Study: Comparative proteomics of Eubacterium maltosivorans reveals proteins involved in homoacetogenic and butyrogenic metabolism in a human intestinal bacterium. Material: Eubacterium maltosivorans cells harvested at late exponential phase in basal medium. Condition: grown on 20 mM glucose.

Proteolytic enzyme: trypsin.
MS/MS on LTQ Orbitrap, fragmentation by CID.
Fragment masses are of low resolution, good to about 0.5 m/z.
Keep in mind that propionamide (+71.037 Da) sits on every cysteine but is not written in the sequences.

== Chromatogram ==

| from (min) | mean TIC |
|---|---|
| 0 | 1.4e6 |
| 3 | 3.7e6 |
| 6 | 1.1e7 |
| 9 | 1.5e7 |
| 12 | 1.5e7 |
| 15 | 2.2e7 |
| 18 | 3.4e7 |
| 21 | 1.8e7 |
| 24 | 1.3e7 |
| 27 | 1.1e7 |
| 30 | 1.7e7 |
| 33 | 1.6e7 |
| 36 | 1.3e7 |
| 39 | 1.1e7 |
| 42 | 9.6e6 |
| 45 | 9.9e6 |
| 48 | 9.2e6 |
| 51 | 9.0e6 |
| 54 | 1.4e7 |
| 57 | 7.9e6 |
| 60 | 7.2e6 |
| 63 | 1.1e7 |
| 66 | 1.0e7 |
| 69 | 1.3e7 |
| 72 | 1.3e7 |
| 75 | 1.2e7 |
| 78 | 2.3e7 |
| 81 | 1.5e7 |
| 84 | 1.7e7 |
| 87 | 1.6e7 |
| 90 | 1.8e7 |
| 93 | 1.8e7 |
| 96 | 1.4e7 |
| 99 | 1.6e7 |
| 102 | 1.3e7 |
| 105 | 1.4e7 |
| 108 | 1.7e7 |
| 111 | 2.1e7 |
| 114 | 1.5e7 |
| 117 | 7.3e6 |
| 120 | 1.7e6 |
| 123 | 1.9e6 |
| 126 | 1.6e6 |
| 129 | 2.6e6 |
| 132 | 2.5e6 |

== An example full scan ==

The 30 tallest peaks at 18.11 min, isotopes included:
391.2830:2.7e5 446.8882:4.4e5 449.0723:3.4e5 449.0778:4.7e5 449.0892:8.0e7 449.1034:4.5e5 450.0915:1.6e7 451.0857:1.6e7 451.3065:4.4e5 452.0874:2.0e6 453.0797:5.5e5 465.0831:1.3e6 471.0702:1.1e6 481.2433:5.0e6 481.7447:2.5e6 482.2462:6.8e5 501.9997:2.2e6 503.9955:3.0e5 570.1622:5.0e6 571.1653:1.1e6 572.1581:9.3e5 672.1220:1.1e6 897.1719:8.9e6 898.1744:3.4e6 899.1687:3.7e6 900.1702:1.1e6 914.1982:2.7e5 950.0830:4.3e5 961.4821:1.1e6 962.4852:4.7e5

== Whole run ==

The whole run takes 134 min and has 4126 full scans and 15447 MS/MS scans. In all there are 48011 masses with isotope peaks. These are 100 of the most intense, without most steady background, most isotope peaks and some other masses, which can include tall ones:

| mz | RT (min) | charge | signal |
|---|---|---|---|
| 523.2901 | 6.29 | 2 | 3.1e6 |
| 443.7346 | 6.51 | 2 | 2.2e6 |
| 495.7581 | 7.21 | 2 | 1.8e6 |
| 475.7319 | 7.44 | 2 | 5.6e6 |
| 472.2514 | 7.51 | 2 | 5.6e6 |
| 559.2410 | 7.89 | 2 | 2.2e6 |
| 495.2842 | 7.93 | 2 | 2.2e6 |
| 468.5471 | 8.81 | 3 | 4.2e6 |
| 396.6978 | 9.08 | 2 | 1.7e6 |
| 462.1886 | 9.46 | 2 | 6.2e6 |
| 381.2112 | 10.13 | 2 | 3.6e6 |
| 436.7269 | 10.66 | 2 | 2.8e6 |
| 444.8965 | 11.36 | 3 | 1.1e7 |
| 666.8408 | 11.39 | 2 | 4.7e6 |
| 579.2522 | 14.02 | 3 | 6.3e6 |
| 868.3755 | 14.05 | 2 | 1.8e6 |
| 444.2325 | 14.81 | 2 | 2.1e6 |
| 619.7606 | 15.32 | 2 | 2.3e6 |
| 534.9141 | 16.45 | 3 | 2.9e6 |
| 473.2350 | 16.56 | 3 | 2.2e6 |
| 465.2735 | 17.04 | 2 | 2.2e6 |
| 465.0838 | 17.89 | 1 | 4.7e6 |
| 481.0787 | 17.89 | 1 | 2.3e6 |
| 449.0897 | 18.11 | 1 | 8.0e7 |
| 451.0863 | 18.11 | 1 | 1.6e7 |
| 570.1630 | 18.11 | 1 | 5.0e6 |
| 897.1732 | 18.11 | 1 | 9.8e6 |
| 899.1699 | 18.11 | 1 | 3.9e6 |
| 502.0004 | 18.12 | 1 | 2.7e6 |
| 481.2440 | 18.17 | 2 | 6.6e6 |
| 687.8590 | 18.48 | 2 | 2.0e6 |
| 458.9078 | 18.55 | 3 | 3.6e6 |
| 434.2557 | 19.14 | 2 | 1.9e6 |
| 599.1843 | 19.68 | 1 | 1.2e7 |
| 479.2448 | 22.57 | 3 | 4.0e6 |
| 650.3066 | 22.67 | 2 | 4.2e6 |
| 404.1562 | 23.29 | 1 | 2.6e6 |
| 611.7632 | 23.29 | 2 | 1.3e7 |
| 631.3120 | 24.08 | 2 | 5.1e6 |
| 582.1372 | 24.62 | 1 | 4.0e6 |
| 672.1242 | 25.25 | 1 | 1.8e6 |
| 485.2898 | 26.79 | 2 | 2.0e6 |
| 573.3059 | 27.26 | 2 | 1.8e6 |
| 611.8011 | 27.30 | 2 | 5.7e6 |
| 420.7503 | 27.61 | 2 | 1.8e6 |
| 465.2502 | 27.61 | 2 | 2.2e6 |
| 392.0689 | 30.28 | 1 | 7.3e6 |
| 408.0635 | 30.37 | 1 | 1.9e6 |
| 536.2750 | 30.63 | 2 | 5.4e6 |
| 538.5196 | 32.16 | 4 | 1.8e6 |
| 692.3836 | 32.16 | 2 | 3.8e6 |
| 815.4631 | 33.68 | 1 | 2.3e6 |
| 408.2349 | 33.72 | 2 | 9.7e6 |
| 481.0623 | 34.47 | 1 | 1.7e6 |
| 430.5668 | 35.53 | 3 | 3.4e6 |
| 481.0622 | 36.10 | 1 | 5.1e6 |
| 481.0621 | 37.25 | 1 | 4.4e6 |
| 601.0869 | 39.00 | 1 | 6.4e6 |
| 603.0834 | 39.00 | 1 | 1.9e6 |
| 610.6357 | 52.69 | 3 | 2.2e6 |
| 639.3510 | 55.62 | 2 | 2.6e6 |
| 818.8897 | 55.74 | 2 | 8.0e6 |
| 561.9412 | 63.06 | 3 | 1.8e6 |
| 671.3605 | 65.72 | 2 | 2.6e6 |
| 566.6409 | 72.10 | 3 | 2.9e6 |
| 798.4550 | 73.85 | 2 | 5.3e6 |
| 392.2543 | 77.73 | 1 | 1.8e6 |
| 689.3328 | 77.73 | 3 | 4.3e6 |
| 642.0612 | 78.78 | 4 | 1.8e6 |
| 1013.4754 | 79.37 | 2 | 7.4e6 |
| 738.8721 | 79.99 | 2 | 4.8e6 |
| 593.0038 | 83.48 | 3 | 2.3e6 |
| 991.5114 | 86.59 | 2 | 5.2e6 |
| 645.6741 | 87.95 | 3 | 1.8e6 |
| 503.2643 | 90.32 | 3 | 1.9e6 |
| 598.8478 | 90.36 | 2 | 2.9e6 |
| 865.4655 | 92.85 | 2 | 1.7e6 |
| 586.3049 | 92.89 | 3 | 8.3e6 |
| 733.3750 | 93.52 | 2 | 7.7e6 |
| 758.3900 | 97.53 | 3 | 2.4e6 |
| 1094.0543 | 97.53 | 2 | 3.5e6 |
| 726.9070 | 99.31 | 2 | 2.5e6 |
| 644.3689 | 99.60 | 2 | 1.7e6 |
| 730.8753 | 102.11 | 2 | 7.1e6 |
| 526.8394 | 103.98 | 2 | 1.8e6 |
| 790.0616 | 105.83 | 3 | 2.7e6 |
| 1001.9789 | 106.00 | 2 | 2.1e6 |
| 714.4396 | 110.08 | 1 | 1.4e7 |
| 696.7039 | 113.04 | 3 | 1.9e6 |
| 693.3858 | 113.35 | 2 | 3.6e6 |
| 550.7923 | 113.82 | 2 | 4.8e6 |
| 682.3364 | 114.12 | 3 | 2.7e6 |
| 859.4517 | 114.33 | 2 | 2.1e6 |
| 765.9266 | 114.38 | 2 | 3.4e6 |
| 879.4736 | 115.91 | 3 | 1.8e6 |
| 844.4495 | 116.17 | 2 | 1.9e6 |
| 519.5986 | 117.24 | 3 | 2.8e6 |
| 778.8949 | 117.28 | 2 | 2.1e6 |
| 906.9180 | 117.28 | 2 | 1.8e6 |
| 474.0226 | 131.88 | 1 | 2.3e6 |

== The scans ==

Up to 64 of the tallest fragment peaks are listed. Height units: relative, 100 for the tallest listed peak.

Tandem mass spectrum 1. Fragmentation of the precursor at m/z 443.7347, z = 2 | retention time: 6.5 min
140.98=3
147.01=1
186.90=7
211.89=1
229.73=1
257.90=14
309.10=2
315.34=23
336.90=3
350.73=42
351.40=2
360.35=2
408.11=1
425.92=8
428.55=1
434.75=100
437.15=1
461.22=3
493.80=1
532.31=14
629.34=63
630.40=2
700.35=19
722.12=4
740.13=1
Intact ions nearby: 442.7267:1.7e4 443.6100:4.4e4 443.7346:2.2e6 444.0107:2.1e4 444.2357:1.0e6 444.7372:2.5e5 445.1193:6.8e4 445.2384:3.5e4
Peptide: ADAPATNVK, 0.99
Source protein: Phosphoglycerate kinase (pgk, A0A4V1GMC8)
Assignments:
140.98=3 ?
147.01=1 y(1)
186.90=7 b(2)
211.89=1 ?
229.73=1 ?
257.90=14 b(3)
309.10=2 ?
315.34=23 y(6)++
336.90=3 b(4)-H2O
350.73=42 y(7)++
351.40=2 ?
360.35=2 ?
408.11=1 ?
425.92=8 b(5)
428.55=1 ?
434.75=100 precursor-H2O++
437.15=1 ?
461.22=3 y(4)
493.80=1 ?
532.31=14 y(5)
629.34=63 y(6)
630.40=2 y(6) isotope
700.35=19 y(7)
722.12=4 b(8)-H2O
740.13=1 ?

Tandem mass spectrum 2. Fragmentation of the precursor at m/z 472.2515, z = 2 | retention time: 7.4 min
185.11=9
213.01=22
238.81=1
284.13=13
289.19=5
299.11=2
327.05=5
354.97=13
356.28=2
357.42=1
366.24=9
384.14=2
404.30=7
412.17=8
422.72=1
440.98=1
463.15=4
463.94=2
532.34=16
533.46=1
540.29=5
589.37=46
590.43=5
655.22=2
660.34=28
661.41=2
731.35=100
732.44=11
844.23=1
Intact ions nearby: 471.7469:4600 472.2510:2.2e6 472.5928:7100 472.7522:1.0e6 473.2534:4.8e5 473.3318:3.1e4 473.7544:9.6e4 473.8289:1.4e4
Peptide: VIAAGGADGGR, 0.99
Source protein: phosphoenolpyruvate--glycerone phosphotransferase (CPZ25_014545, A0A4P9CCB3)
Assignments:
185.11=9 a(2)
213.01=22 b(2)
238.81=1 ?
284.13=13 b(3)
289.19=5 y(3)
299.11=2 ?
327.05=5 a(4)
354.97=13 b(4)
356.28=2 ?
357.42=1 ?
366.24=9 y(9)++
384.14=2 ?
404.30=7 y(4)
412.17=8 b(5)
422.72=1 ?
440.98=1 ?
463.15=4 precursor-H2O++
463.94=2 ?
532.34=16 y(6)
533.46=1 y(6) isotope
540.29=5 b(7)
589.37=46 y(7)
590.43=5 y(7) isotope
655.22=2 ?
660.34=28 y(8)
661.41=2 y(8) isotope
731.35=100 y(9)
732.44=11 y(9) isotope
844.23=1 ?

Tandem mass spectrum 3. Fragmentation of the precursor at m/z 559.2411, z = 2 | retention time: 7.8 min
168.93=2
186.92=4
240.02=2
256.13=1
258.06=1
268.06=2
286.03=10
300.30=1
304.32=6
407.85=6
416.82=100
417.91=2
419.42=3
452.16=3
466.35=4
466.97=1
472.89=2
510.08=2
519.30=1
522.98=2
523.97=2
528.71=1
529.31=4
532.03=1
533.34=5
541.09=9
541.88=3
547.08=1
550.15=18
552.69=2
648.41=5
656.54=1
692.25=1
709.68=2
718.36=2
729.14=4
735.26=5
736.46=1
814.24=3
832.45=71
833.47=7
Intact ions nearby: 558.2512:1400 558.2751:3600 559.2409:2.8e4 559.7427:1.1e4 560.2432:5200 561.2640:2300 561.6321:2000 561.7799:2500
Peptide: EGVPSDNDER, 0.99
Source protein: Carbon monoxide dehydrogenase (CPZ25_018700, A0A4P9CCA5)
Assignments:
168.93=2 ?
186.92=4 ?
240.02=2 ?
256.13=1 ?
258.06=1 ?
268.06=2 b(3)-H2O
286.03=10 b(3)
300.30=1 ?
304.32=6 y(2)
407.85=6 ?
416.82=100 y(7)++
417.91=2 ?
419.42=3 y(3)
452.16=3 ?
466.35=4 y(8)++
466.97=1 ?
472.89=2 ?
510.08=2 ?
519.30=1 ?
522.98=2 ?
523.97=2 ?
528.71=1 ?
529.31=4 ?
532.03=1 ?
533.34=5 y(4)
541.09=9 ?
541.88=3 ?
547.08=1 ?
550.15=18 precursor-H2O++
552.69=2 ?
648.41=5 y(5)
656.54=1 ?
692.25=1 ?
709.68=2 ?
718.36=2 ?
729.14=4 ?
735.26=5 y(6)
736.46=1 y(6) isotope
814.24=3 ?
832.45=71 y(7)
833.47=7 y(7) isotope

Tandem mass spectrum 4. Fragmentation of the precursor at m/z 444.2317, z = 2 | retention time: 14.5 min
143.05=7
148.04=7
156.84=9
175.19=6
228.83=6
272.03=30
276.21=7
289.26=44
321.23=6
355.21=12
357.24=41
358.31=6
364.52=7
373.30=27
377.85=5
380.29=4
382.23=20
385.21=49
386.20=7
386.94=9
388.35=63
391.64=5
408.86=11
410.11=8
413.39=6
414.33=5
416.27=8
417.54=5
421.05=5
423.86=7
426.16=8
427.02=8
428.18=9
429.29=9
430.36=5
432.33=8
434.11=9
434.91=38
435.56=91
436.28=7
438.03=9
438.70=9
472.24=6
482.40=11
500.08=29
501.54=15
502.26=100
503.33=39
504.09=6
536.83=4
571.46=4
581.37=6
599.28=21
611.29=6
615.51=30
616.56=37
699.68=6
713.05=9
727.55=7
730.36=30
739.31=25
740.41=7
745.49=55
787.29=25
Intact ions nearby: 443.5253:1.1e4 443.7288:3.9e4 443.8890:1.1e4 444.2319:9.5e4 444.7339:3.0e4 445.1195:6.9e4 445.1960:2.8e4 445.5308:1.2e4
Peptide: AAEDLVNR, 0.99
Source protein: Propanediol dehydratase large subunit PduC (pduC, A0A4P9C890)
Assignments:
143.05=7 b(2)
148.04=7 ?
156.84=9 ?
175.19=6 y(1)
228.83=6 ?
272.03=30 b(3)
276.21=7 ?
289.26=44 y(2)
321.23=6 ?
355.21=12 ?
357.24=41 ?
358.31=6 ?
364.52=7 ?
373.30=27 y(6)++
377.85=5 ?
380.29=4 ?
382.23=20 ?
385.21=49 ?
386.20=7 ?
386.94=9 ?
388.35=63 y(3)
391.64=5 ?
408.86=11 y(7)++
410.11=8 ?
413.39=6 ?
414.33=5 ?
416.27=8 ?
417.54=5 ?
421.05=5 ?
423.86=7 ?
426.16=8 ?
427.02=8 ?
428.18=9 ?
429.29=9 ?
430.36=5 ?
432.33=8 ?
434.11=9 ?
434.91=38 ?
435.56=91 precursor-H2O++
436.28=7 ?
438.03=9 ?
438.70=9 ?
472.24=6 ?
482.40=11 b(5)-H2O
500.08=29 ?
501.54=15 y(4)
502.26=100 ?
503.33=39 ?
504.09=6 ?
536.83=4 ?
571.46=4 ?
581.37=6 b(6)-H2O
599.28=21 b(6)
611.29=6 ?
615.51=30 ?
616.56=37 y(5)
699.68=6 ?
713.05=9 ?
727.55=7 y(6)-H2O
730.36=30 ?
739.31=25 ?
740.41=7 ?
745.49=55 y(6)
787.29=25 ?

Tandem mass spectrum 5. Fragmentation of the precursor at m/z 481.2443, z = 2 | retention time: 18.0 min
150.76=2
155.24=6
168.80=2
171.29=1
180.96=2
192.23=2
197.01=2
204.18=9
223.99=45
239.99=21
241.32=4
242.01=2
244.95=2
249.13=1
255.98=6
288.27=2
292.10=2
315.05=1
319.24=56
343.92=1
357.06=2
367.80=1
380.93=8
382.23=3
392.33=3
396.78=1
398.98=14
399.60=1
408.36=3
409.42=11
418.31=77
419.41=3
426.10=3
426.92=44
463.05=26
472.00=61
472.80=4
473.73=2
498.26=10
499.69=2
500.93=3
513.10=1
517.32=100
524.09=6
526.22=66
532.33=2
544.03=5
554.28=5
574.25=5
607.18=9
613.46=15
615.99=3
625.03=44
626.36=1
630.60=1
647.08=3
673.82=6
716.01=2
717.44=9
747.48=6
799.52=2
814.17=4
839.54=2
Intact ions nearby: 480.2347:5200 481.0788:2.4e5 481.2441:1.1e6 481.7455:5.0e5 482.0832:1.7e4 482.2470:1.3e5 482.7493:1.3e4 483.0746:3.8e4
Peptide: EDSIVVDGK, 0.99
Source protein: Glyceraldehyde-3-phosphate dehydrogenase (gap, A0A4P9CD46)
Assignments:
150.76=2 ?
155.24=6 ?
168.80=2 ?
171.29=1 ?
180.96=2 ?
192.23=2 ?
197.01=2 ?
204.18=9 y(2)
223.99=45 ?
239.99=21 ?
241.32=4 ?
242.01=2 ?
244.95=2 ?
249.13=1 ?
255.98=6 ?
288.27=2 ?
292.10=2 ?
315.05=1 ?
319.24=56 y(3)
343.92=1 ?
357.06=2 ?
367.80=1 ?
380.93=8 ?
382.23=3 ?
392.33=3 ?
396.78=1 ?
398.98=14 ?
399.60=1 ?
408.36=3 ?
409.42=11 ?
418.31=77 y(4)
419.41=3 y(4) isotope
426.10=3 ?
426.92=44 ?
463.05=26 ?
472.00=61 precursor-H2O++
472.80=4 ?
473.73=2 ?
498.26=10 ?
499.69=2 ?
500.93=3 ?
513.10=1 ?
517.32=100 y(5)
524.09=6 ?
526.22=66 b(5)-H2O
532.33=2 ?
544.03=5 ?
554.28=5 ?
574.25=5 ?
607.18=9 ?
613.46=15 y(6)-NH3
615.99=3 ?
625.03=44 ?
626.36=1 ?
630.60=1 ?
647.08=3 ?
673.82=6 ?
716.01=2 ?
717.44=9 y(7)
747.48=6 ?
799.52=2 ?
814.17=4 ?
839.54=2 ?

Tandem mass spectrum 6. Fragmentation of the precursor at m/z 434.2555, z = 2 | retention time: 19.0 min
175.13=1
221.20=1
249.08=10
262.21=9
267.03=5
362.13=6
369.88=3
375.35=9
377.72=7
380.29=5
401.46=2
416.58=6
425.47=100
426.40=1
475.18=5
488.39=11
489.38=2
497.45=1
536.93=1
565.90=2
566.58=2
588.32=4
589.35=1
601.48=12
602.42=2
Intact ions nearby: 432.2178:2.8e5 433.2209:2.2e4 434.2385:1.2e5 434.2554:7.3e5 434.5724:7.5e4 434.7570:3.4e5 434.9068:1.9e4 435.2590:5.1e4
Peptide: EHILLSR, 0.99
Source protein: Elongation factor Tu (tuf, A0A2A5TGZ6)
Assignments:
175.13=1 ?
221.20=1 ?
249.08=10 b(2)-H2O
262.21=9 y(2)
267.03=5 b(2)
362.13=6 b(3)-H2O
369.88=3 y(6)++
375.35=9 y(3)
377.72=7 ?
380.29=5 b(3)
401.46=2 ?
416.58=6 ?
425.47=100 precursor-H2O++
426.40=1 ?
475.18=5 b(4)-H2O
488.39=11 y(4)
489.38=2 y(4) isotope
497.45=1 ?
536.93=1 ?
565.90=2 ?
566.58=2 ?
588.32=4 b(5)-H2O
589.35=1 b(5)-H2O isotope
601.48=12 y(5)
602.42=2 y(5) isotope

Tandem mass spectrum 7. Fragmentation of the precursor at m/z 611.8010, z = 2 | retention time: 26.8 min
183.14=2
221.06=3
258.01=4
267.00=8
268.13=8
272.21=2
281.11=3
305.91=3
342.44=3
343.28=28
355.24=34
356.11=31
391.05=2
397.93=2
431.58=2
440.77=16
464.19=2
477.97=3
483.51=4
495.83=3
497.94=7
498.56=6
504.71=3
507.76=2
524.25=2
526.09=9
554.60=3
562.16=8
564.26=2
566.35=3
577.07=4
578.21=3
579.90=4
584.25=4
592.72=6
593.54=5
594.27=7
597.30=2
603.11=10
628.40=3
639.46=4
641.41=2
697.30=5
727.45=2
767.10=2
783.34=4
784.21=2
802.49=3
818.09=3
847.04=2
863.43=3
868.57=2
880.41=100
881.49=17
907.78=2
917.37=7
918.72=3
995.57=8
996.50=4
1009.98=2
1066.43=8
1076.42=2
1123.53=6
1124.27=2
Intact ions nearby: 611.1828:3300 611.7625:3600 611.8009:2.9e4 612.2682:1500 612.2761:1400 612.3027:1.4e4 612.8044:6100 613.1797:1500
Peptide: VGADPGSISYEK, 0.99
Source protein: Bifunctional protein FolD (folD, A0A4P9CB19)
Assignments:
183.14=2 ?
221.06=3 ?
258.01=4 ?
267.00=8 ?
268.13=8 ?
272.21=2 ?
281.11=3 ?
305.91=3 ?
342.44=3 ?
343.28=28 b(4)
355.24=34 ?
356.11=31 ?
391.05=2 ?
397.93=2 ?
431.58=2 ?
440.77=16 y(8)++
464.19=2 ?
477.97=3 ?
483.51=4 ?
495.83=3 ?
497.94=7 ?
498.56=6 ?
504.71=3 ?
507.76=2 ?
524.25=2 ?
526.09=9 y(4)
554.60=3 ?
562.16=8 ?
564.26=2 ?
566.35=3 b(7)-H2O
577.07=4 ?
578.21=3 ?
579.90=4 ?
584.25=4 b(7)
592.72=6 ?
593.54=5 ?
594.27=7 ?
597.30=2 ?
603.11=10 precursor-H2O++
628.40=3 ?
639.46=4 y(5)
641.41=2 ?
697.30=5 b(8)
727.45=2 ?
767.10=2 ?
783.34=4 y(7)
784.21=2 ?
802.49=3 ?
818.09=3 ?
847.04=2 ?
863.43=3 y(8)-NH3
868.57=2 ?
880.41=100 y(8)
881.49=17 y(8) isotope
907.78=2 ?
917.37=7 ?
918.72=3 ?
995.57=8 y(9)
996.50=4 y(9) isotope
1009.98=2 ?
1066.43=8 y(10)
1076.42=2 b(11)
1123.53=6 y(11)
1124.27=2 ?

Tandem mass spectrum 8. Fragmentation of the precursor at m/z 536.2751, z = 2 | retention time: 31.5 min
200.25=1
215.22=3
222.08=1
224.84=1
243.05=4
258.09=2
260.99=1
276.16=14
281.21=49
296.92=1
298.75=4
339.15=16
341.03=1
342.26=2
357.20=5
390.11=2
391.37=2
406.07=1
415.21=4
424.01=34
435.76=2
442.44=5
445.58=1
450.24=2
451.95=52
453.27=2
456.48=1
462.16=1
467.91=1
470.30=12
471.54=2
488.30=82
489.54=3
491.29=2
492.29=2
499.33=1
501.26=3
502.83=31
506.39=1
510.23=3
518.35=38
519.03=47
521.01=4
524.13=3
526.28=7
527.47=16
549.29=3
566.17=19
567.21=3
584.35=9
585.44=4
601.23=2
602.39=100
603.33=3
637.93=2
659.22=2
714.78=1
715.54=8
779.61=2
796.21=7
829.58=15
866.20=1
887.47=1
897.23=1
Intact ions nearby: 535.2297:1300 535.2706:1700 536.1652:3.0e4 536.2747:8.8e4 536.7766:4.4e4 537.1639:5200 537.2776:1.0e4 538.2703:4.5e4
Peptide: ELNINPDTR, 0.99
Source protein: Small ribosomal subunit protein uS13 (rpsM, A0A4P9C8H4)
Assignments:
200.25=1 ?
215.22=3 a(2)
222.08=1 ?
224.84=1 ?
243.05=4 b(2)
258.09=2 ?
260.99=1 ?
276.16=14 y(2)
281.21=49 ?
296.92=1 ?
298.75=4 ?
339.15=16 b(3)-H2O
341.03=1 ?
342.26=2 ?
357.20=5 b(3)
390.11=2 ?
391.37=2 ?
406.07=1 ?
415.21=4 y(7)++
424.01=34 ?
435.76=2 ?
442.44=5 ?
445.58=1 ?
450.24=2 ?
451.95=52 ?
453.27=2 ?
456.48=1 ?
462.16=1 ?
467.91=1 ?
470.30=12 b(4)
471.54=2 ?
488.30=82 y(4)
489.54=3 ?
491.29=2 ?
492.29=2 ?
499.33=1 ?
501.26=3 ?
502.83=31 ?
506.39=1 ?
510.23=3 ?
518.35=38 ?
519.03=47 ?
521.01=4 ?
524.13=3 ?
526.28=7 ?
527.47=16 precursor-H2O++
549.29=3 ?
566.17=19 ?
567.21=3 ?
584.35=9 b(5)
585.44=4 b(5) isotope
601.23=2 ?
602.39=100 y(5)
603.33=3 y(5) isotope
637.93=2 ?
659.22=2 ?
714.78=1 ?
715.54=8 y(6)
779.61=2 ?
796.21=7 ?
829.58=15 y(7)
866.20=1 ?
887.47=1 ?
897.23=1 ?

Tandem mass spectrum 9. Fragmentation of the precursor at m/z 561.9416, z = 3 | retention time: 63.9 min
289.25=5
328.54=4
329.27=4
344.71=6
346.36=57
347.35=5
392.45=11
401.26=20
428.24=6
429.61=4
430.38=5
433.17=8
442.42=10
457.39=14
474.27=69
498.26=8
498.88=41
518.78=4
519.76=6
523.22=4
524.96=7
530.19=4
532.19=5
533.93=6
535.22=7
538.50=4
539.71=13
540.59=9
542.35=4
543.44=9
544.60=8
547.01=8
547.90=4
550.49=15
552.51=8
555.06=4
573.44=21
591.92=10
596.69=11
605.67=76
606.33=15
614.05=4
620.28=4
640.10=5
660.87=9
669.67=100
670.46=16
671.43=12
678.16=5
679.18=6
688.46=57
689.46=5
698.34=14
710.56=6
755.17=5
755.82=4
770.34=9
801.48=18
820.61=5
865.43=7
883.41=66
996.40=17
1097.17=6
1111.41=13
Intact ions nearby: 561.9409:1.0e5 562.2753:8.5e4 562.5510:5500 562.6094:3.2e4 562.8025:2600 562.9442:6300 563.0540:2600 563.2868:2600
Peptide: AFHPDDSIIDVQGNR, 0.99
Source protein: 3-deoxy-7-phosphoheptulonate synthase (aroF, A0A4P9C9W5)
Assignments:
289.25=5 y(2)
328.54=4 ?
329.27=4 y(3)-NH3
344.71=6 y(6)++
346.36=57 y(3)
347.35=5 ?
392.45=11 y(7)-H2O++
401.26=20 y(7)++
428.24=6 ?
429.61=4 ?
430.38=5 ?
433.17=8 b(8)-H2O++
442.42=10 b(8)++
457.39=14 ?
474.27=69 y(4)
498.26=8 ?
498.88=41 b(9)++
518.78=4 ?
519.76=6 ?
523.22=4 ?
524.96=7 ?
530.19=4 ?
532.19=5 ?
533.93=6 ?
535.22=7 ?
538.50=4 ?
539.71=13 ?
540.59=9 ?
542.35=4 ?
543.44=9 ?
544.60=8 ?
547.01=8 ?
547.90=4 ?
550.49=15 ?
552.51=8 ?
555.06=4 ?
573.44=21 y(5)
591.92=10 ?
596.69=11 ?
605.67=76 b(11)++
606.33=15 ?
614.05=4 ?
620.28=4 ?
640.10=5 ?
660.87=9 b(12)-H2O++
669.67=100 b(12)++
670.46=16 ?
671.43=12 ?
678.16=5 ?
679.18=6 ?
688.46=57 y(6)
689.46=5 y(6) isotope
698.34=14 b(13)++
710.56=6 ?
755.17=5 ?
755.82=4 ?
770.34=9 b(7)
801.48=18 y(7)
820.61=5 ?
865.43=7 b(8)-H2O
883.41=66 b(8)
996.40=17 b(9)
1097.17=6 ?
1111.41=13 b(10)

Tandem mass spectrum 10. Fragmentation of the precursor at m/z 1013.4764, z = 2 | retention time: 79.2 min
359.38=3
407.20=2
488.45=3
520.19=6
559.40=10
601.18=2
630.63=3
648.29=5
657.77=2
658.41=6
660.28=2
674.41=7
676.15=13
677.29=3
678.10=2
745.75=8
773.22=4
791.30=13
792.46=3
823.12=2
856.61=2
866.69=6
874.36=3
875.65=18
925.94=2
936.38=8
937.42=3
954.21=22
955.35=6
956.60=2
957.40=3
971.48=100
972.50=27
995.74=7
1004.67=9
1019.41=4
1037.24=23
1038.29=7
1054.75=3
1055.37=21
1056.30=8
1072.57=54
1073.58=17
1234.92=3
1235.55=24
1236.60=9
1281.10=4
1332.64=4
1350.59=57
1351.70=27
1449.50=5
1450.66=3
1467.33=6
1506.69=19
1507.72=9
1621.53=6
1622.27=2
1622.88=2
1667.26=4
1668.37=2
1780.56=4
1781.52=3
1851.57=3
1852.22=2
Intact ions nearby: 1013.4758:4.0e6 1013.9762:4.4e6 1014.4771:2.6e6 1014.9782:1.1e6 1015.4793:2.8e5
Peptide: IYGADGVDYTPEADAEIAR, 0.99
Source protein: Formate--tetrahydrofolate ligase (fhs, A0A4P9C900)
Assignments:
359.38=3 y(3)
407.20=2 ?
488.45=3 y(4)
520.19=6 b(5)
559.40=10 y(5)
601.18=2 ?
630.63=3 ?
648.29=5 a(7)
657.77=2 ?
658.41=6 b(7)-H2O
660.28=2 ?
674.41=7 y(6)
676.15=13 b(7)
677.29=3 b(7) isotope
678.10=2 ?
745.75=8 ?
773.22=4 b(8)-H2O
791.30=13 b(8)
792.46=3 b(8) isotope
823.12=2 ?
856.61=2 ?
866.69=6 ?
874.36=3 y(8)
875.65=18 y(17)++
925.94=2 ?
936.38=8 b(9)-H2O
937.42=3 b(9)-H2O isotope
954.21=22 b(9)
955.35=6 b(9) isotope
956.60=2 ?
957.40=3 ?
971.48=100 y(9)
972.50=27 y(9) isotope
995.74=7 ?
1004.67=9 precursor-H2O++
1019.41=4 ?
1037.24=23 b(10)-H2O
1038.29=7 b(10)-H2O isotope
1054.75=3 ?
1055.37=21 b(10)
1056.30=8 b(10) isotope
1072.57=54 y(10)
1073.58=17 y(10) isotope
1234.92=3 ?
1235.55=24 y(11)
1236.60=9 y(11) isotope
1281.10=4 ?
1332.64=4 y(12)-H2O
1350.59=57 y(12)
1351.70=27 y(12) isotope
1449.50=5 ?
1450.66=3 ?
1467.33=6 ?
1506.69=19 y(14)
1507.72=9 y(14) isotope
1621.53=6 y(15)
1622.27=2 ?
1622.88=2 ?
1667.26=4 ?
1668.37=2 ?
1780.56=4 ?
1781.52=3 ?
1851.57=3 ?
1852.22=2 ?

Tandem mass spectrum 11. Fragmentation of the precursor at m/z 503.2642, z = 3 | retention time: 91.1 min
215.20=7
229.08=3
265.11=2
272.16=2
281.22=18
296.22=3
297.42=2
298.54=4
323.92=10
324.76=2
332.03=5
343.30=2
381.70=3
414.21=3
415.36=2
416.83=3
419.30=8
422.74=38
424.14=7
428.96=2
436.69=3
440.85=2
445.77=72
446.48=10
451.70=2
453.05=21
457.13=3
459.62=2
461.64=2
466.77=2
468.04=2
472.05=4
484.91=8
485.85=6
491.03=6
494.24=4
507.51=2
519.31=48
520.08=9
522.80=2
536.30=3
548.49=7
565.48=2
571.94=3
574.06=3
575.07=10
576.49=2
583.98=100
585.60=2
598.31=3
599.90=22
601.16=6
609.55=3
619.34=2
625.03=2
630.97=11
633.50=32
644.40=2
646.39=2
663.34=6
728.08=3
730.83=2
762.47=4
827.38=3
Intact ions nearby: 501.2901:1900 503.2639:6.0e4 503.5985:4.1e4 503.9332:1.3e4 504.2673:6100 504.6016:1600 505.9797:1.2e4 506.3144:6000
Peptide: EIVEFKVDEFPR, 0.99
Source protein: Acetyl-CoA acetyltransferase (CPZ25_015195, A0A4V1GMA6)
Assignments:
215.20=7 a(2)
229.08=3 ?
265.11=2 ?
272.16=2 y(2)
281.22=18 ?
296.22=3 ?
297.42=2 ?
298.54=4 ?
323.92=10 ?
324.76=2 ?
332.03=5 ?
343.30=2 ?
381.70=3 y(6)++
414.21=3 ?
415.36=2 ?
416.83=3 ?
419.30=8 y(3)
422.74=38 y(10)+++
424.14=7 ?
428.96=2 ?
436.69=3 ?
440.85=2 ?
445.77=72 y(7)++
446.48=10 ?
451.70=2 ?
453.05=21 ?
457.13=3 ?
459.62=2 ?
461.64=2 ?
466.77=2 ?
468.04=2 ?
472.05=4 ?
484.91=8 ?
485.85=6 ?
491.03=6 ?
494.24=4 ?
507.51=2 ?
519.31=48 y(8)++
520.08=9 ?
522.80=2 ?
536.30=3 ?
548.49=7 ?
565.48=2 ?
571.94=3 ?
574.06=3 ?
575.07=10 y(9)-H2O++
576.49=2 ?
583.98=100 y(9)++
585.60=2 ?
598.31=3 ?
599.90=22 ?
601.16=6 ?
609.55=3 ?
619.34=2 ?
625.03=2 ?
630.97=11 ?
633.50=32 y(10)++
644.40=2 ?
646.39=2 ?
663.34=6 y(5)
728.08=3 ?
730.83=2 ?
762.47=4 y(6)
827.38=3 ?

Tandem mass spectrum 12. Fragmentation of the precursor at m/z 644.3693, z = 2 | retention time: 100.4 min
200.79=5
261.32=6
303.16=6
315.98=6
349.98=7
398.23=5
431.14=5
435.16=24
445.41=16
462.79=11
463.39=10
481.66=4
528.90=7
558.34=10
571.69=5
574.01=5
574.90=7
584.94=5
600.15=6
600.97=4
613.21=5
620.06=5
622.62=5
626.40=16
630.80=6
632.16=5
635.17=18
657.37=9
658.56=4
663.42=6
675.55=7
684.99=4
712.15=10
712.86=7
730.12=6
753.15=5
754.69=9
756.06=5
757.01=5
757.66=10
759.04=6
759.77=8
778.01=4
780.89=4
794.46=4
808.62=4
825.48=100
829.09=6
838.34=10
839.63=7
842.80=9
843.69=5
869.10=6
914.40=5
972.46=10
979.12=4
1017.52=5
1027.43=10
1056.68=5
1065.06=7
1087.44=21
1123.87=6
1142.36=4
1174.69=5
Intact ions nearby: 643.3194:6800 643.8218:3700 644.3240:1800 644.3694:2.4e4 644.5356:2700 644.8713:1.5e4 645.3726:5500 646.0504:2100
Peptide: ISDFPAVLAINK, 0.99
Source protein: Uncharacterized protein (CPZ25_000625, A0A4P9C3F6)
Assignments:
200.79=5 ?
261.32=6 ?
303.16=6 ?
315.98=6 b(3)
349.98=7 ?
398.23=5 ?
431.14=5 ?
435.16=24 a(4)
445.41=16 y(4)
462.79=11 ?
463.39=10 b(4)
481.66=4 ?
528.90=7 ?
558.34=10 y(5)
571.69=5 ?
574.01=5 ?
574.90=7 ?
584.94=5 ?
600.15=6 ?
600.97=4 ?
613.21=5 b(6)-H2O
620.06=5 ?
622.62=5 ?
626.40=16 ?
630.80=6 ?
632.16=5 ?
635.17=18 precursor-H2O++
657.37=9 y(6)
658.56=4 y(6) isotope
663.42=6 ?
675.55=7 ?
684.99=4 ?
712.15=10 b(7)-H2O
712.86=7 ?
730.12=6 ?
753.15=5 ?
754.69=9 ?
756.06=5 ?
757.01=5 ?
757.66=10 ?
759.04=6 ?
759.77=8 ?
778.01=4 ?
780.89=4 ?
794.46=4 ?
808.62=4 ?
825.48=100 y(8)
829.09=6 ?
838.34=10 ?
839.63=7 ?
842.80=9 ?
843.69=5 ?
869.10=6 ?
914.40=5 b(9)
972.46=10 y(9)
979.12=4 ?
1017.52=5 ?
1027.43=10 b(10)
1056.68=5 ?
1065.06=7 ?
1087.44=21 y(10)
1123.87=6 ?
1142.36=4 ?
1174.69=5 y(11)

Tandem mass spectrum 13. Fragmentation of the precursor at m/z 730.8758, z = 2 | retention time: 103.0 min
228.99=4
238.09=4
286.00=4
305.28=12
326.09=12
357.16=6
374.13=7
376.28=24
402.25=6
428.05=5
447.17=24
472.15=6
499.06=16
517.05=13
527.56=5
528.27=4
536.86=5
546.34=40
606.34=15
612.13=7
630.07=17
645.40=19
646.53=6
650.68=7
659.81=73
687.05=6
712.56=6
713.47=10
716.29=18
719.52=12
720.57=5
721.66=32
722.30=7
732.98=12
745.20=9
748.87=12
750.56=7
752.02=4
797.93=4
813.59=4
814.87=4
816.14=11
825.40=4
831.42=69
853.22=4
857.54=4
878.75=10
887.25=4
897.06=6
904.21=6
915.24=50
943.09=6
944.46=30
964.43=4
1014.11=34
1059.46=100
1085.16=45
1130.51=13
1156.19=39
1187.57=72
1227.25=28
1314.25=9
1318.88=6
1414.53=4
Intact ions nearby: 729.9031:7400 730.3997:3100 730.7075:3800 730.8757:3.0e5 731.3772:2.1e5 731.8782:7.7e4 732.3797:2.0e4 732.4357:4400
Peptide: AAMGADLDAVVAAASK, 0.99
Source protein: Dihydroxyacetone kinase subunit DhaK (CPZ25_014550, A0A4P9CD33)
Assignments:
228.99=4 ?
238.09=4 ?
286.00=4 ?
305.28=12 y(3)
326.09=12 ?
357.16=6 ?
374.13=7 a(5)
376.28=24 y(4)
402.25=6 b(5)
428.05=5 ?
447.17=24 y(5)
472.15=6 ?
499.06=16 b(6)-H2O
517.05=13 b(6)
527.56=5 ?
528.27=4 y(6)-H2O
536.86=5 ?
546.34=40 y(6)
606.34=15 ?
612.13=7 b(7)-H2O
630.07=17 b(7)
645.40=19 y(7)
646.53=6 y(7) isotope
650.68=7 ?
659.81=73 y(14)++
687.05=6 ?
712.56=6 ?
713.47=10 ?
716.29=18 y(8)
719.52=12 ?
720.57=5 ?
721.66=32 precursor-H2O++
722.30=7 ?
732.98=12 ?
745.20=9 b(8)
748.87=12 ?
750.56=7 ?
752.02=4 ?
797.93=4 ?
813.59=4 ?
814.87=4 ?
816.14=11 b(9)
825.40=4 ?
831.42=69 y(9)
853.22=4 ?
857.54=4 ?
878.75=10 ?
887.25=4 a(10)
897.06=6 ?
904.21=6 ?
915.24=50 b(10)
943.09=6 ?
944.46=30 y(10)
964.43=4 ?
1014.11=34 b(11)
1059.46=100 y(11)
1085.16=45 b(12)
1130.51=13 y(12)
1156.19=39 b(13)
1187.57=72 y(13)
1227.25=28 ?
1314.25=9 ?
1318.88=6 ?
1414.53=4 ?

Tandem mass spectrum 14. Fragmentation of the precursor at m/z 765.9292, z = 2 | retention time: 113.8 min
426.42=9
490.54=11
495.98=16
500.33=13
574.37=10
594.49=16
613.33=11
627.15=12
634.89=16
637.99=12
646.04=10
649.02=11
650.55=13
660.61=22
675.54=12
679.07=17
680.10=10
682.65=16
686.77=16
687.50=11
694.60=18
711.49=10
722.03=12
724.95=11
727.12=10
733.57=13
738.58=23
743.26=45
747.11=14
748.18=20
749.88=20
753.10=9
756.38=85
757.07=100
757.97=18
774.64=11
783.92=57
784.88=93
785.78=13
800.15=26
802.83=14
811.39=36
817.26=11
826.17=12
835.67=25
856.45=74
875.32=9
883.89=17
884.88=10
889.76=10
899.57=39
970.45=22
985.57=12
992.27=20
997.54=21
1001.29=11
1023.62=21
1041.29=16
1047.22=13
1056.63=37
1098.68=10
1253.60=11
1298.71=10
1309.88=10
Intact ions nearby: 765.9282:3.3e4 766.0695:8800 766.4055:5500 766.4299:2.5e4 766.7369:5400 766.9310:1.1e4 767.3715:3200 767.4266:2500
Peptide: TMLDTLVPAVETLK, 0.90
Source protein: phosphoenolpyruvate--glycerone phosphotransferase (dhaL, A0A4V1GM94)
Assignments:
426.42=9 ?
490.54=11 ?
495.98=16 ?
500.33=13 ?
574.37=10 ?
594.49=16 ?
613.33=11 ?
627.15=12 ?
634.89=16 ?
637.99=12 ?
646.04=10 ?
649.02=11 ?
650.55=13 ?
660.61=22 ?
675.54=12 ?
679.07=17 ?
680.10=10 ?
682.65=16 ?
686.77=16 ?
687.50=11 ?
694.60=18 ?
711.49=10 ?
722.03=12 ?
724.95=11 ?
727.12=10 ?
733.57=13 ?
738.58=23 ?
743.26=45 ?
747.11=14 ?
748.18=20 ?
749.88=20 ?
753.10=9 ?
756.38=85 ?
757.07=100 precursor-H2O++
757.97=18 ?
774.64=11 ?
783.92=57 ?
784.88=93 ?
785.78=13 ?
800.15=26 ?
802.83=14 ?
811.39=36 ?
817.26=11 ?
826.17=12 ?
835.67=25 ?
856.45=74 y(8)
875.32=9 ?
883.89=17 ?
884.88=10 ?
889.76=10 ?
899.57=39 ?
970.45=22 ?
985.57=12 ?
992.27=20 ?
997.54=21 ?
1001.29=11 ?
1023.62=21 ?
1041.29=16 b(10)
1047.22=13 ?
1056.63=37 ?
1098.68=10 ?
1253.60=11 b(12)-H2O
1298.71=10 y(12)
1309.88=10 ?

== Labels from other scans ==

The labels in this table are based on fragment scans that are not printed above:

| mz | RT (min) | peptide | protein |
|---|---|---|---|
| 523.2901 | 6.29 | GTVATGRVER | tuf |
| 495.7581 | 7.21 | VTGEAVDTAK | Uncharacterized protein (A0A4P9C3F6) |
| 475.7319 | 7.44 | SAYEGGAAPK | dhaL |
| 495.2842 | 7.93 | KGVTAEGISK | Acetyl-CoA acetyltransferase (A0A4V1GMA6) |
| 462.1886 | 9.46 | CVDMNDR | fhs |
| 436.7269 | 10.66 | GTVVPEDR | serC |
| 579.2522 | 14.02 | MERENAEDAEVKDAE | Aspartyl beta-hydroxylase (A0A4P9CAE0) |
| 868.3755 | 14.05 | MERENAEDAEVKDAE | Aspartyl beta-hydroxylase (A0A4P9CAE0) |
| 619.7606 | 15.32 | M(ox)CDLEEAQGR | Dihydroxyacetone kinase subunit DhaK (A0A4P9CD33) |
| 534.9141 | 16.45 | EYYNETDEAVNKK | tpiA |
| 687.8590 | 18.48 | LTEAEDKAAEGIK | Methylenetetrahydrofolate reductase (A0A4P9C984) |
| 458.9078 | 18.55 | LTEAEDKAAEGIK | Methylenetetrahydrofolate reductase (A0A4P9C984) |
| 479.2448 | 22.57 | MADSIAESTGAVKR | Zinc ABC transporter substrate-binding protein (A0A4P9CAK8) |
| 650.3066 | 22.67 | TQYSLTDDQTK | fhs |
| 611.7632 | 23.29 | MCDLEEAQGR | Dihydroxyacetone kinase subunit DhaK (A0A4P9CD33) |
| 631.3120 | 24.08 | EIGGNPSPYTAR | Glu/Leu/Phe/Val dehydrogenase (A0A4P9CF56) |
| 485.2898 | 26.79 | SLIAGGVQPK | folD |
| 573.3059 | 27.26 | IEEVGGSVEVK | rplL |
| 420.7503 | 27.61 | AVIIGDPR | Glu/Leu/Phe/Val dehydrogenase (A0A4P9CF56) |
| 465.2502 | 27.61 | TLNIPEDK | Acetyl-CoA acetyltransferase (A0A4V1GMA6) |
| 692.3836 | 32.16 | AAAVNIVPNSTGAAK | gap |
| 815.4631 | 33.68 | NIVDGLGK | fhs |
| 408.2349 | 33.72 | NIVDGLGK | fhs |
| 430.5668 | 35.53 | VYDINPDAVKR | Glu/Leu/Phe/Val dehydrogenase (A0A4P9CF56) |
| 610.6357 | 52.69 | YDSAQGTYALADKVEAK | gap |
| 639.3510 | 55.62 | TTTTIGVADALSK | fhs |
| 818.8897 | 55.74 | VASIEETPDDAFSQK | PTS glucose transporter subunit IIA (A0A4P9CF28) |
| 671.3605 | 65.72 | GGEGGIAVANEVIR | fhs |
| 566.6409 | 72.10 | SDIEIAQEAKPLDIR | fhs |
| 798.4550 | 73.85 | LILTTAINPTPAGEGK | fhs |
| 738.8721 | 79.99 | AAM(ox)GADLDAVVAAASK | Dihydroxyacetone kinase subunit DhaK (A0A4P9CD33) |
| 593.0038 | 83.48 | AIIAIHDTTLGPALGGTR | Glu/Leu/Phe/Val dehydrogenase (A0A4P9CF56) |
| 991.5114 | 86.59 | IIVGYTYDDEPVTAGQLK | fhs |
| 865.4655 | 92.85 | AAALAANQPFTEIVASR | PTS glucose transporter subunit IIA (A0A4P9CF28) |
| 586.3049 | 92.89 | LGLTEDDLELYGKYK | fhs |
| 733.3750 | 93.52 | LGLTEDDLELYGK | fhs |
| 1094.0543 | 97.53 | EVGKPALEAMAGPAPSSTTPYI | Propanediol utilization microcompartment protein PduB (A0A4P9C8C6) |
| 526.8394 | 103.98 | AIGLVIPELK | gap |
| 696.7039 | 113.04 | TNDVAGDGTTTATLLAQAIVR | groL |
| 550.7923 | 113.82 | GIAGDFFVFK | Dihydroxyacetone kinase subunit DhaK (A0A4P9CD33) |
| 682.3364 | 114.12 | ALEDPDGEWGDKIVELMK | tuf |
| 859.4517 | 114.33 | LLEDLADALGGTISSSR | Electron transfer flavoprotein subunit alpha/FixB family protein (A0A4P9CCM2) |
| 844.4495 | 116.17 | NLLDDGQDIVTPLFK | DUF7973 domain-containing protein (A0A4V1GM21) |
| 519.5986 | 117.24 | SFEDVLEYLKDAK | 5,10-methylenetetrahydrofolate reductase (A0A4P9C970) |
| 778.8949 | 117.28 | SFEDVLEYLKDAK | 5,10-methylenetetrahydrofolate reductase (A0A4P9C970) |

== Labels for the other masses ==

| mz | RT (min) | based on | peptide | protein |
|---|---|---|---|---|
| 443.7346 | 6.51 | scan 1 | ADAPATNVK | pgk |
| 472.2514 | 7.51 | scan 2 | VIAAGGADGGR | phosphoenolpyruvate--glycerone phosphotransferase (A0A4P9CCB3) |
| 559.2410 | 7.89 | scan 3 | EGVPSDNDER | Carbon monoxide dehydrogenase (A0A4P9CCA5) |
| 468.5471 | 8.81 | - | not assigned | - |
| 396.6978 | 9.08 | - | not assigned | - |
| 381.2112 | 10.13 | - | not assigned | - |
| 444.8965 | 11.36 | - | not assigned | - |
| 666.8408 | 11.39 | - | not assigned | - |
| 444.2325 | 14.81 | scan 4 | AAEDLVNR | pduC |
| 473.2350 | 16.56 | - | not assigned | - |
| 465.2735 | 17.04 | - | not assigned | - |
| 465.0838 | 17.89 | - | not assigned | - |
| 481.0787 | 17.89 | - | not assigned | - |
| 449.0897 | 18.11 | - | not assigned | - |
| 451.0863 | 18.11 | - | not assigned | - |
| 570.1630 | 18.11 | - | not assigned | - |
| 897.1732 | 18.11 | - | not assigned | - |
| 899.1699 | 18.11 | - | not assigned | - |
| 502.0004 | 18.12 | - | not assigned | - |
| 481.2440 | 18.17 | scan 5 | EDSIVVDGK | gap |
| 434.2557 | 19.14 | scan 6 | EHILLSR | tuf |
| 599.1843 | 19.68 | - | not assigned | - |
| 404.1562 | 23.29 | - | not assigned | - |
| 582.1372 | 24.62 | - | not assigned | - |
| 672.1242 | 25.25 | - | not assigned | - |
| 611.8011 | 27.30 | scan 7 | VGADPGSISYEK | folD |
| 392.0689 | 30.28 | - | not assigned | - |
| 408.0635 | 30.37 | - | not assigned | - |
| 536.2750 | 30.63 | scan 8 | ELNINPDTR | rpsM |
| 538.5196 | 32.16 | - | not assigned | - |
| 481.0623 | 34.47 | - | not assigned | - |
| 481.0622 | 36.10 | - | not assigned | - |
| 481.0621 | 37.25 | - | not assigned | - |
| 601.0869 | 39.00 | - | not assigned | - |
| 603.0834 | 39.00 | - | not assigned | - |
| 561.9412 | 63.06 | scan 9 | AFHPDDSIIDVQGNR | aroF |
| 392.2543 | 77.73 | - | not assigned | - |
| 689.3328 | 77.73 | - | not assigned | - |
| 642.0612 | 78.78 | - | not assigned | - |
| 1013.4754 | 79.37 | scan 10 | IYGADGVDYTPEADAEIAR | fhs |
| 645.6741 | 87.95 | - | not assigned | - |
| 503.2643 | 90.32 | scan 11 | EIVEFKVDEFPR | Acetyl-CoA acetyltransferase (A0A4V1GMA6) |
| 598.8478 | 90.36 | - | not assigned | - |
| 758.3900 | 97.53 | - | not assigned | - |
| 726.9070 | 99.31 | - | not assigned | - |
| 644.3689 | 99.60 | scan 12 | ISDFPAVLAINK | Uncharacterized protein (A0A4P9C3F6) |
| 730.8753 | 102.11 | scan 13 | AAMGADLDAVVAAASK | Dihydroxyacetone kinase subunit DhaK (A0A4P9CD33) |
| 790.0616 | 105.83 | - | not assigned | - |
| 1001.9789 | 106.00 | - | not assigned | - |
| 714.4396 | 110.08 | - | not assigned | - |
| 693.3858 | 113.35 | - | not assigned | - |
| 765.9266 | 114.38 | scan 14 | TMLDTLVPAVETLK | dhaL |
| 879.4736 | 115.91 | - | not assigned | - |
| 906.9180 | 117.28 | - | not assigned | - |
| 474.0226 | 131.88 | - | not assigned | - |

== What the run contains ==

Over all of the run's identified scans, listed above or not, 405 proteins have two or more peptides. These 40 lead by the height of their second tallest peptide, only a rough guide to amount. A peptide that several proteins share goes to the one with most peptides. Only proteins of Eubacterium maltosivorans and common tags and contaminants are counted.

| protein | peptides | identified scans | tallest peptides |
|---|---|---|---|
| Formate--tetrahydrofolate ligase (fhs, A0A4P9C900) | 61 | 113 | 9.7e6 8.3e6 7.7e6 |
| Dihydroxyacetone kinase subunit DhaK (CPZ25_014550, A0A4P9CD33) | 23 | 73 | 1.3e7 7.1e6 4.8e6 |
| Glyceraldehyde-3-phosphate dehydrogenase (gap, A0A4P9CD46) | 44 | 83 | 6.6e6 3.8e6 2.2e6 |
| Glu/Leu/Phe/Val dehydrogenase (CPZ25_019405, A0A4P9CF56) | 24 | 44 | 5.1e6 3.4e6 2.3e6 |
| phosphoenolpyruvate--glycerone phosphotransferase (dhaL, A0A4V1GM94) | 23 | 43 | 5.6e6 3.4e6 1.1e6 |
| Elongation factor Tu (tuf, A0A2A5TGZ6) | 25 | 38 | 3.1e6 2.7e6 1.9e6 |
| Acetyl-CoA acetyltransferase (CPZ25_015195, A0A4V1GMA6) | 47 | 72 | 2.2e6 2.2e6 1.9e6 |
| Bifunctional protein FolD (folD, A0A4P9CB19) | 21 | 36 | 5.7e6 2.0e6 1.2e6 |
| PTS glucose transporter subunit IIA (CPZ25_020425, A0A4P9CF28) | 29 | 51 | 8.0e6 1.7e6 1.4e6 |
| Uncharacterized protein (CPZ25_000625, A0A4P9C3F6) | 23 | 41 | 1.8e6 1.7e6 6.8e5 |
| Small ribosomal subunit protein uS13 (rpsM, A0A4P9C8H4) | 15 | 23 | 5.4e6 1.6e6 1.2e6 |
| Carbon monoxide dehydrogenase (CPZ25_018700, A0A4P9CCA5) | 13 | 23 | 2.2e6 1.5e6 1.5e6 |
| Electron transfer flavoprotein subunit alpha/FixB family protein (CPZ25_015220, A0A4P9CCM2) | 17 | 28 | 2.1e6 1.4e6 1.1e6 |
| 3-deoxy-7-phosphoheptulonate synthase (aroF, A0A4P9C9W5) | 13 | 20 | 1.8e6 1.4e6 5.3e5 |
| Serine protease 1 (PRSS1, P00760, Bos taurus), a common contaminant | 4 | 12 | 2.3e6 1.4e6 1.2e6 |
| Phosphoglycerate kinase (pgk, A0A4V1GMC8) | 22 | 34 | 2.2e6 1.3e6 8.0e5 |
| Propanediol utilization microcompartment protein PduB (CPZ25_010725, A0A4P9C8C6) | 13 | 21 | 3.5e6 1.3e6 6.2e5 |
| Chaperonin GroEL (groL, A0A4P9CBZ7) | 37 | 64 | 1.9e6 1.2e6 1.0e6 |
| Acetyl-CoA synthase subunit delta (CPZ25_018690, A0A4P9CEB2) | 12 | 20 | 1.6e6 1.2e6 1.1e6 |
| Phosphoserine aminotransferase (serC, A0A4P9CB50) | 12 | 15 | 2.8e6 9.8e5 5.1e5 |
| 5,10-methylenetetrahydrofolate reductase (CPZ25_011930, A0A4P9C970) | 16 | 38 | 2.8e6 9.4e5 7.9e5 |
| Pyruvate kinase (pyk, A0A4P9C721) | 17 | 25 | 9.6e5 8.5e5 2.1e5 |
| Aspartyl beta-hydroxylase (CPZ25_014835, A0A4P9CAE0) | 12 | 25 | 6.3e6 8.4e5 6.3e5 |
| Ketol-acid reductoisomerase (NADP(+)) (ilvC, A0A4P9C686) | 22 | 30 | 1.2e6 8.1e5 7.4e5 |
| Cell division protein FtsZ (ftsZ, A0A2A5T9U2) | 13 | 25 | 1.5e6 8.1e5 3.1e5 |
| phosphoenolpyruvate--glycerone phosphotransferase (CPZ25_014545, A0A4P9CCB3) | 7 | 14 | 5.6e6 7.5e5 5.6e5 |
| short-chain-enoyl-CoA hydratase (CPZ25_015200, A0A4P9CAJ7) | 20 | 39 | 7.7e5 6.5e5 4.2e5 |
| Pyruvate:ferredoxin oxidoreductase (nifJ, A0A4P9C5U9) | 47 | 71 | 8.9e5 6.3e5 5.6e5 |
| Large ribosomal subunit protein bL12 (rplL, A0A4V1GMH2) | 10 | 13 | 1.8e6 6.2e5 1.9e5 |
| HU family DNA-binding protein (CPZ25_009200, A0A4P9C9X5) | 6 | 11 | 1.2e6 6.2e5 1.9e5 |
| 2-methylserine hydroxymethyltransferase (mshmt, A0A4P9CBU7) | 23 | 30 | 6.2e5 6.1e5 5.2e5 |
| Electron transfer flavoprotein small subunit (CPZ25_015215, A0A4P9CAI9) | 17 | 25 | 1.2e6 6.1e5 3.2e5 |
| Propanediol dehydratase large subunit PduC (pduC, A0A4P9C890) | 18 | 23 | 2.1e6 6.0e5 3.6e5 |
| 3-isopropylmalate dehydratase small subunit (leuD, A0A4P9C6G9) | 5 | 9 | 9.1e5 5.9e5 2.5e5 |
| Zinc ABC transporter substrate-binding protein (CPZ25_015310, A0A4P9CAK8) | 16 | 34 | 4.0e6 5.6e5 2.2e5 |
| Probable nitronate monooxygenase (CPZ25_001340, A0A4V1GLJ5) | 9 | 9 | 1.1e6 5.5e5 3.1e5 |
| Sugar ABC transporter substrate-binding protein (CPZ25_011940, A0A4V1GM45) | 10 | 12 | 9.2e5 5.3e5 1.9e5 |
| ABC transporter substrate-binding protein (CPZ25_008150, A0A4P9C9G0) | 30 | 48 | 1.2e6 5.2e5 4.3e5 |
| Small ribosomal subunit protein uS19 (rpsS, A0A4P9CAB9) | 6 | 12 | 1.1e6 4.6e5 1.9e5 |
| GGGtGRT protein (CPZ25_016665, A0A4V1GMD3) | 13 | 24 | 6.3e5 4.4e5 3.3e5 |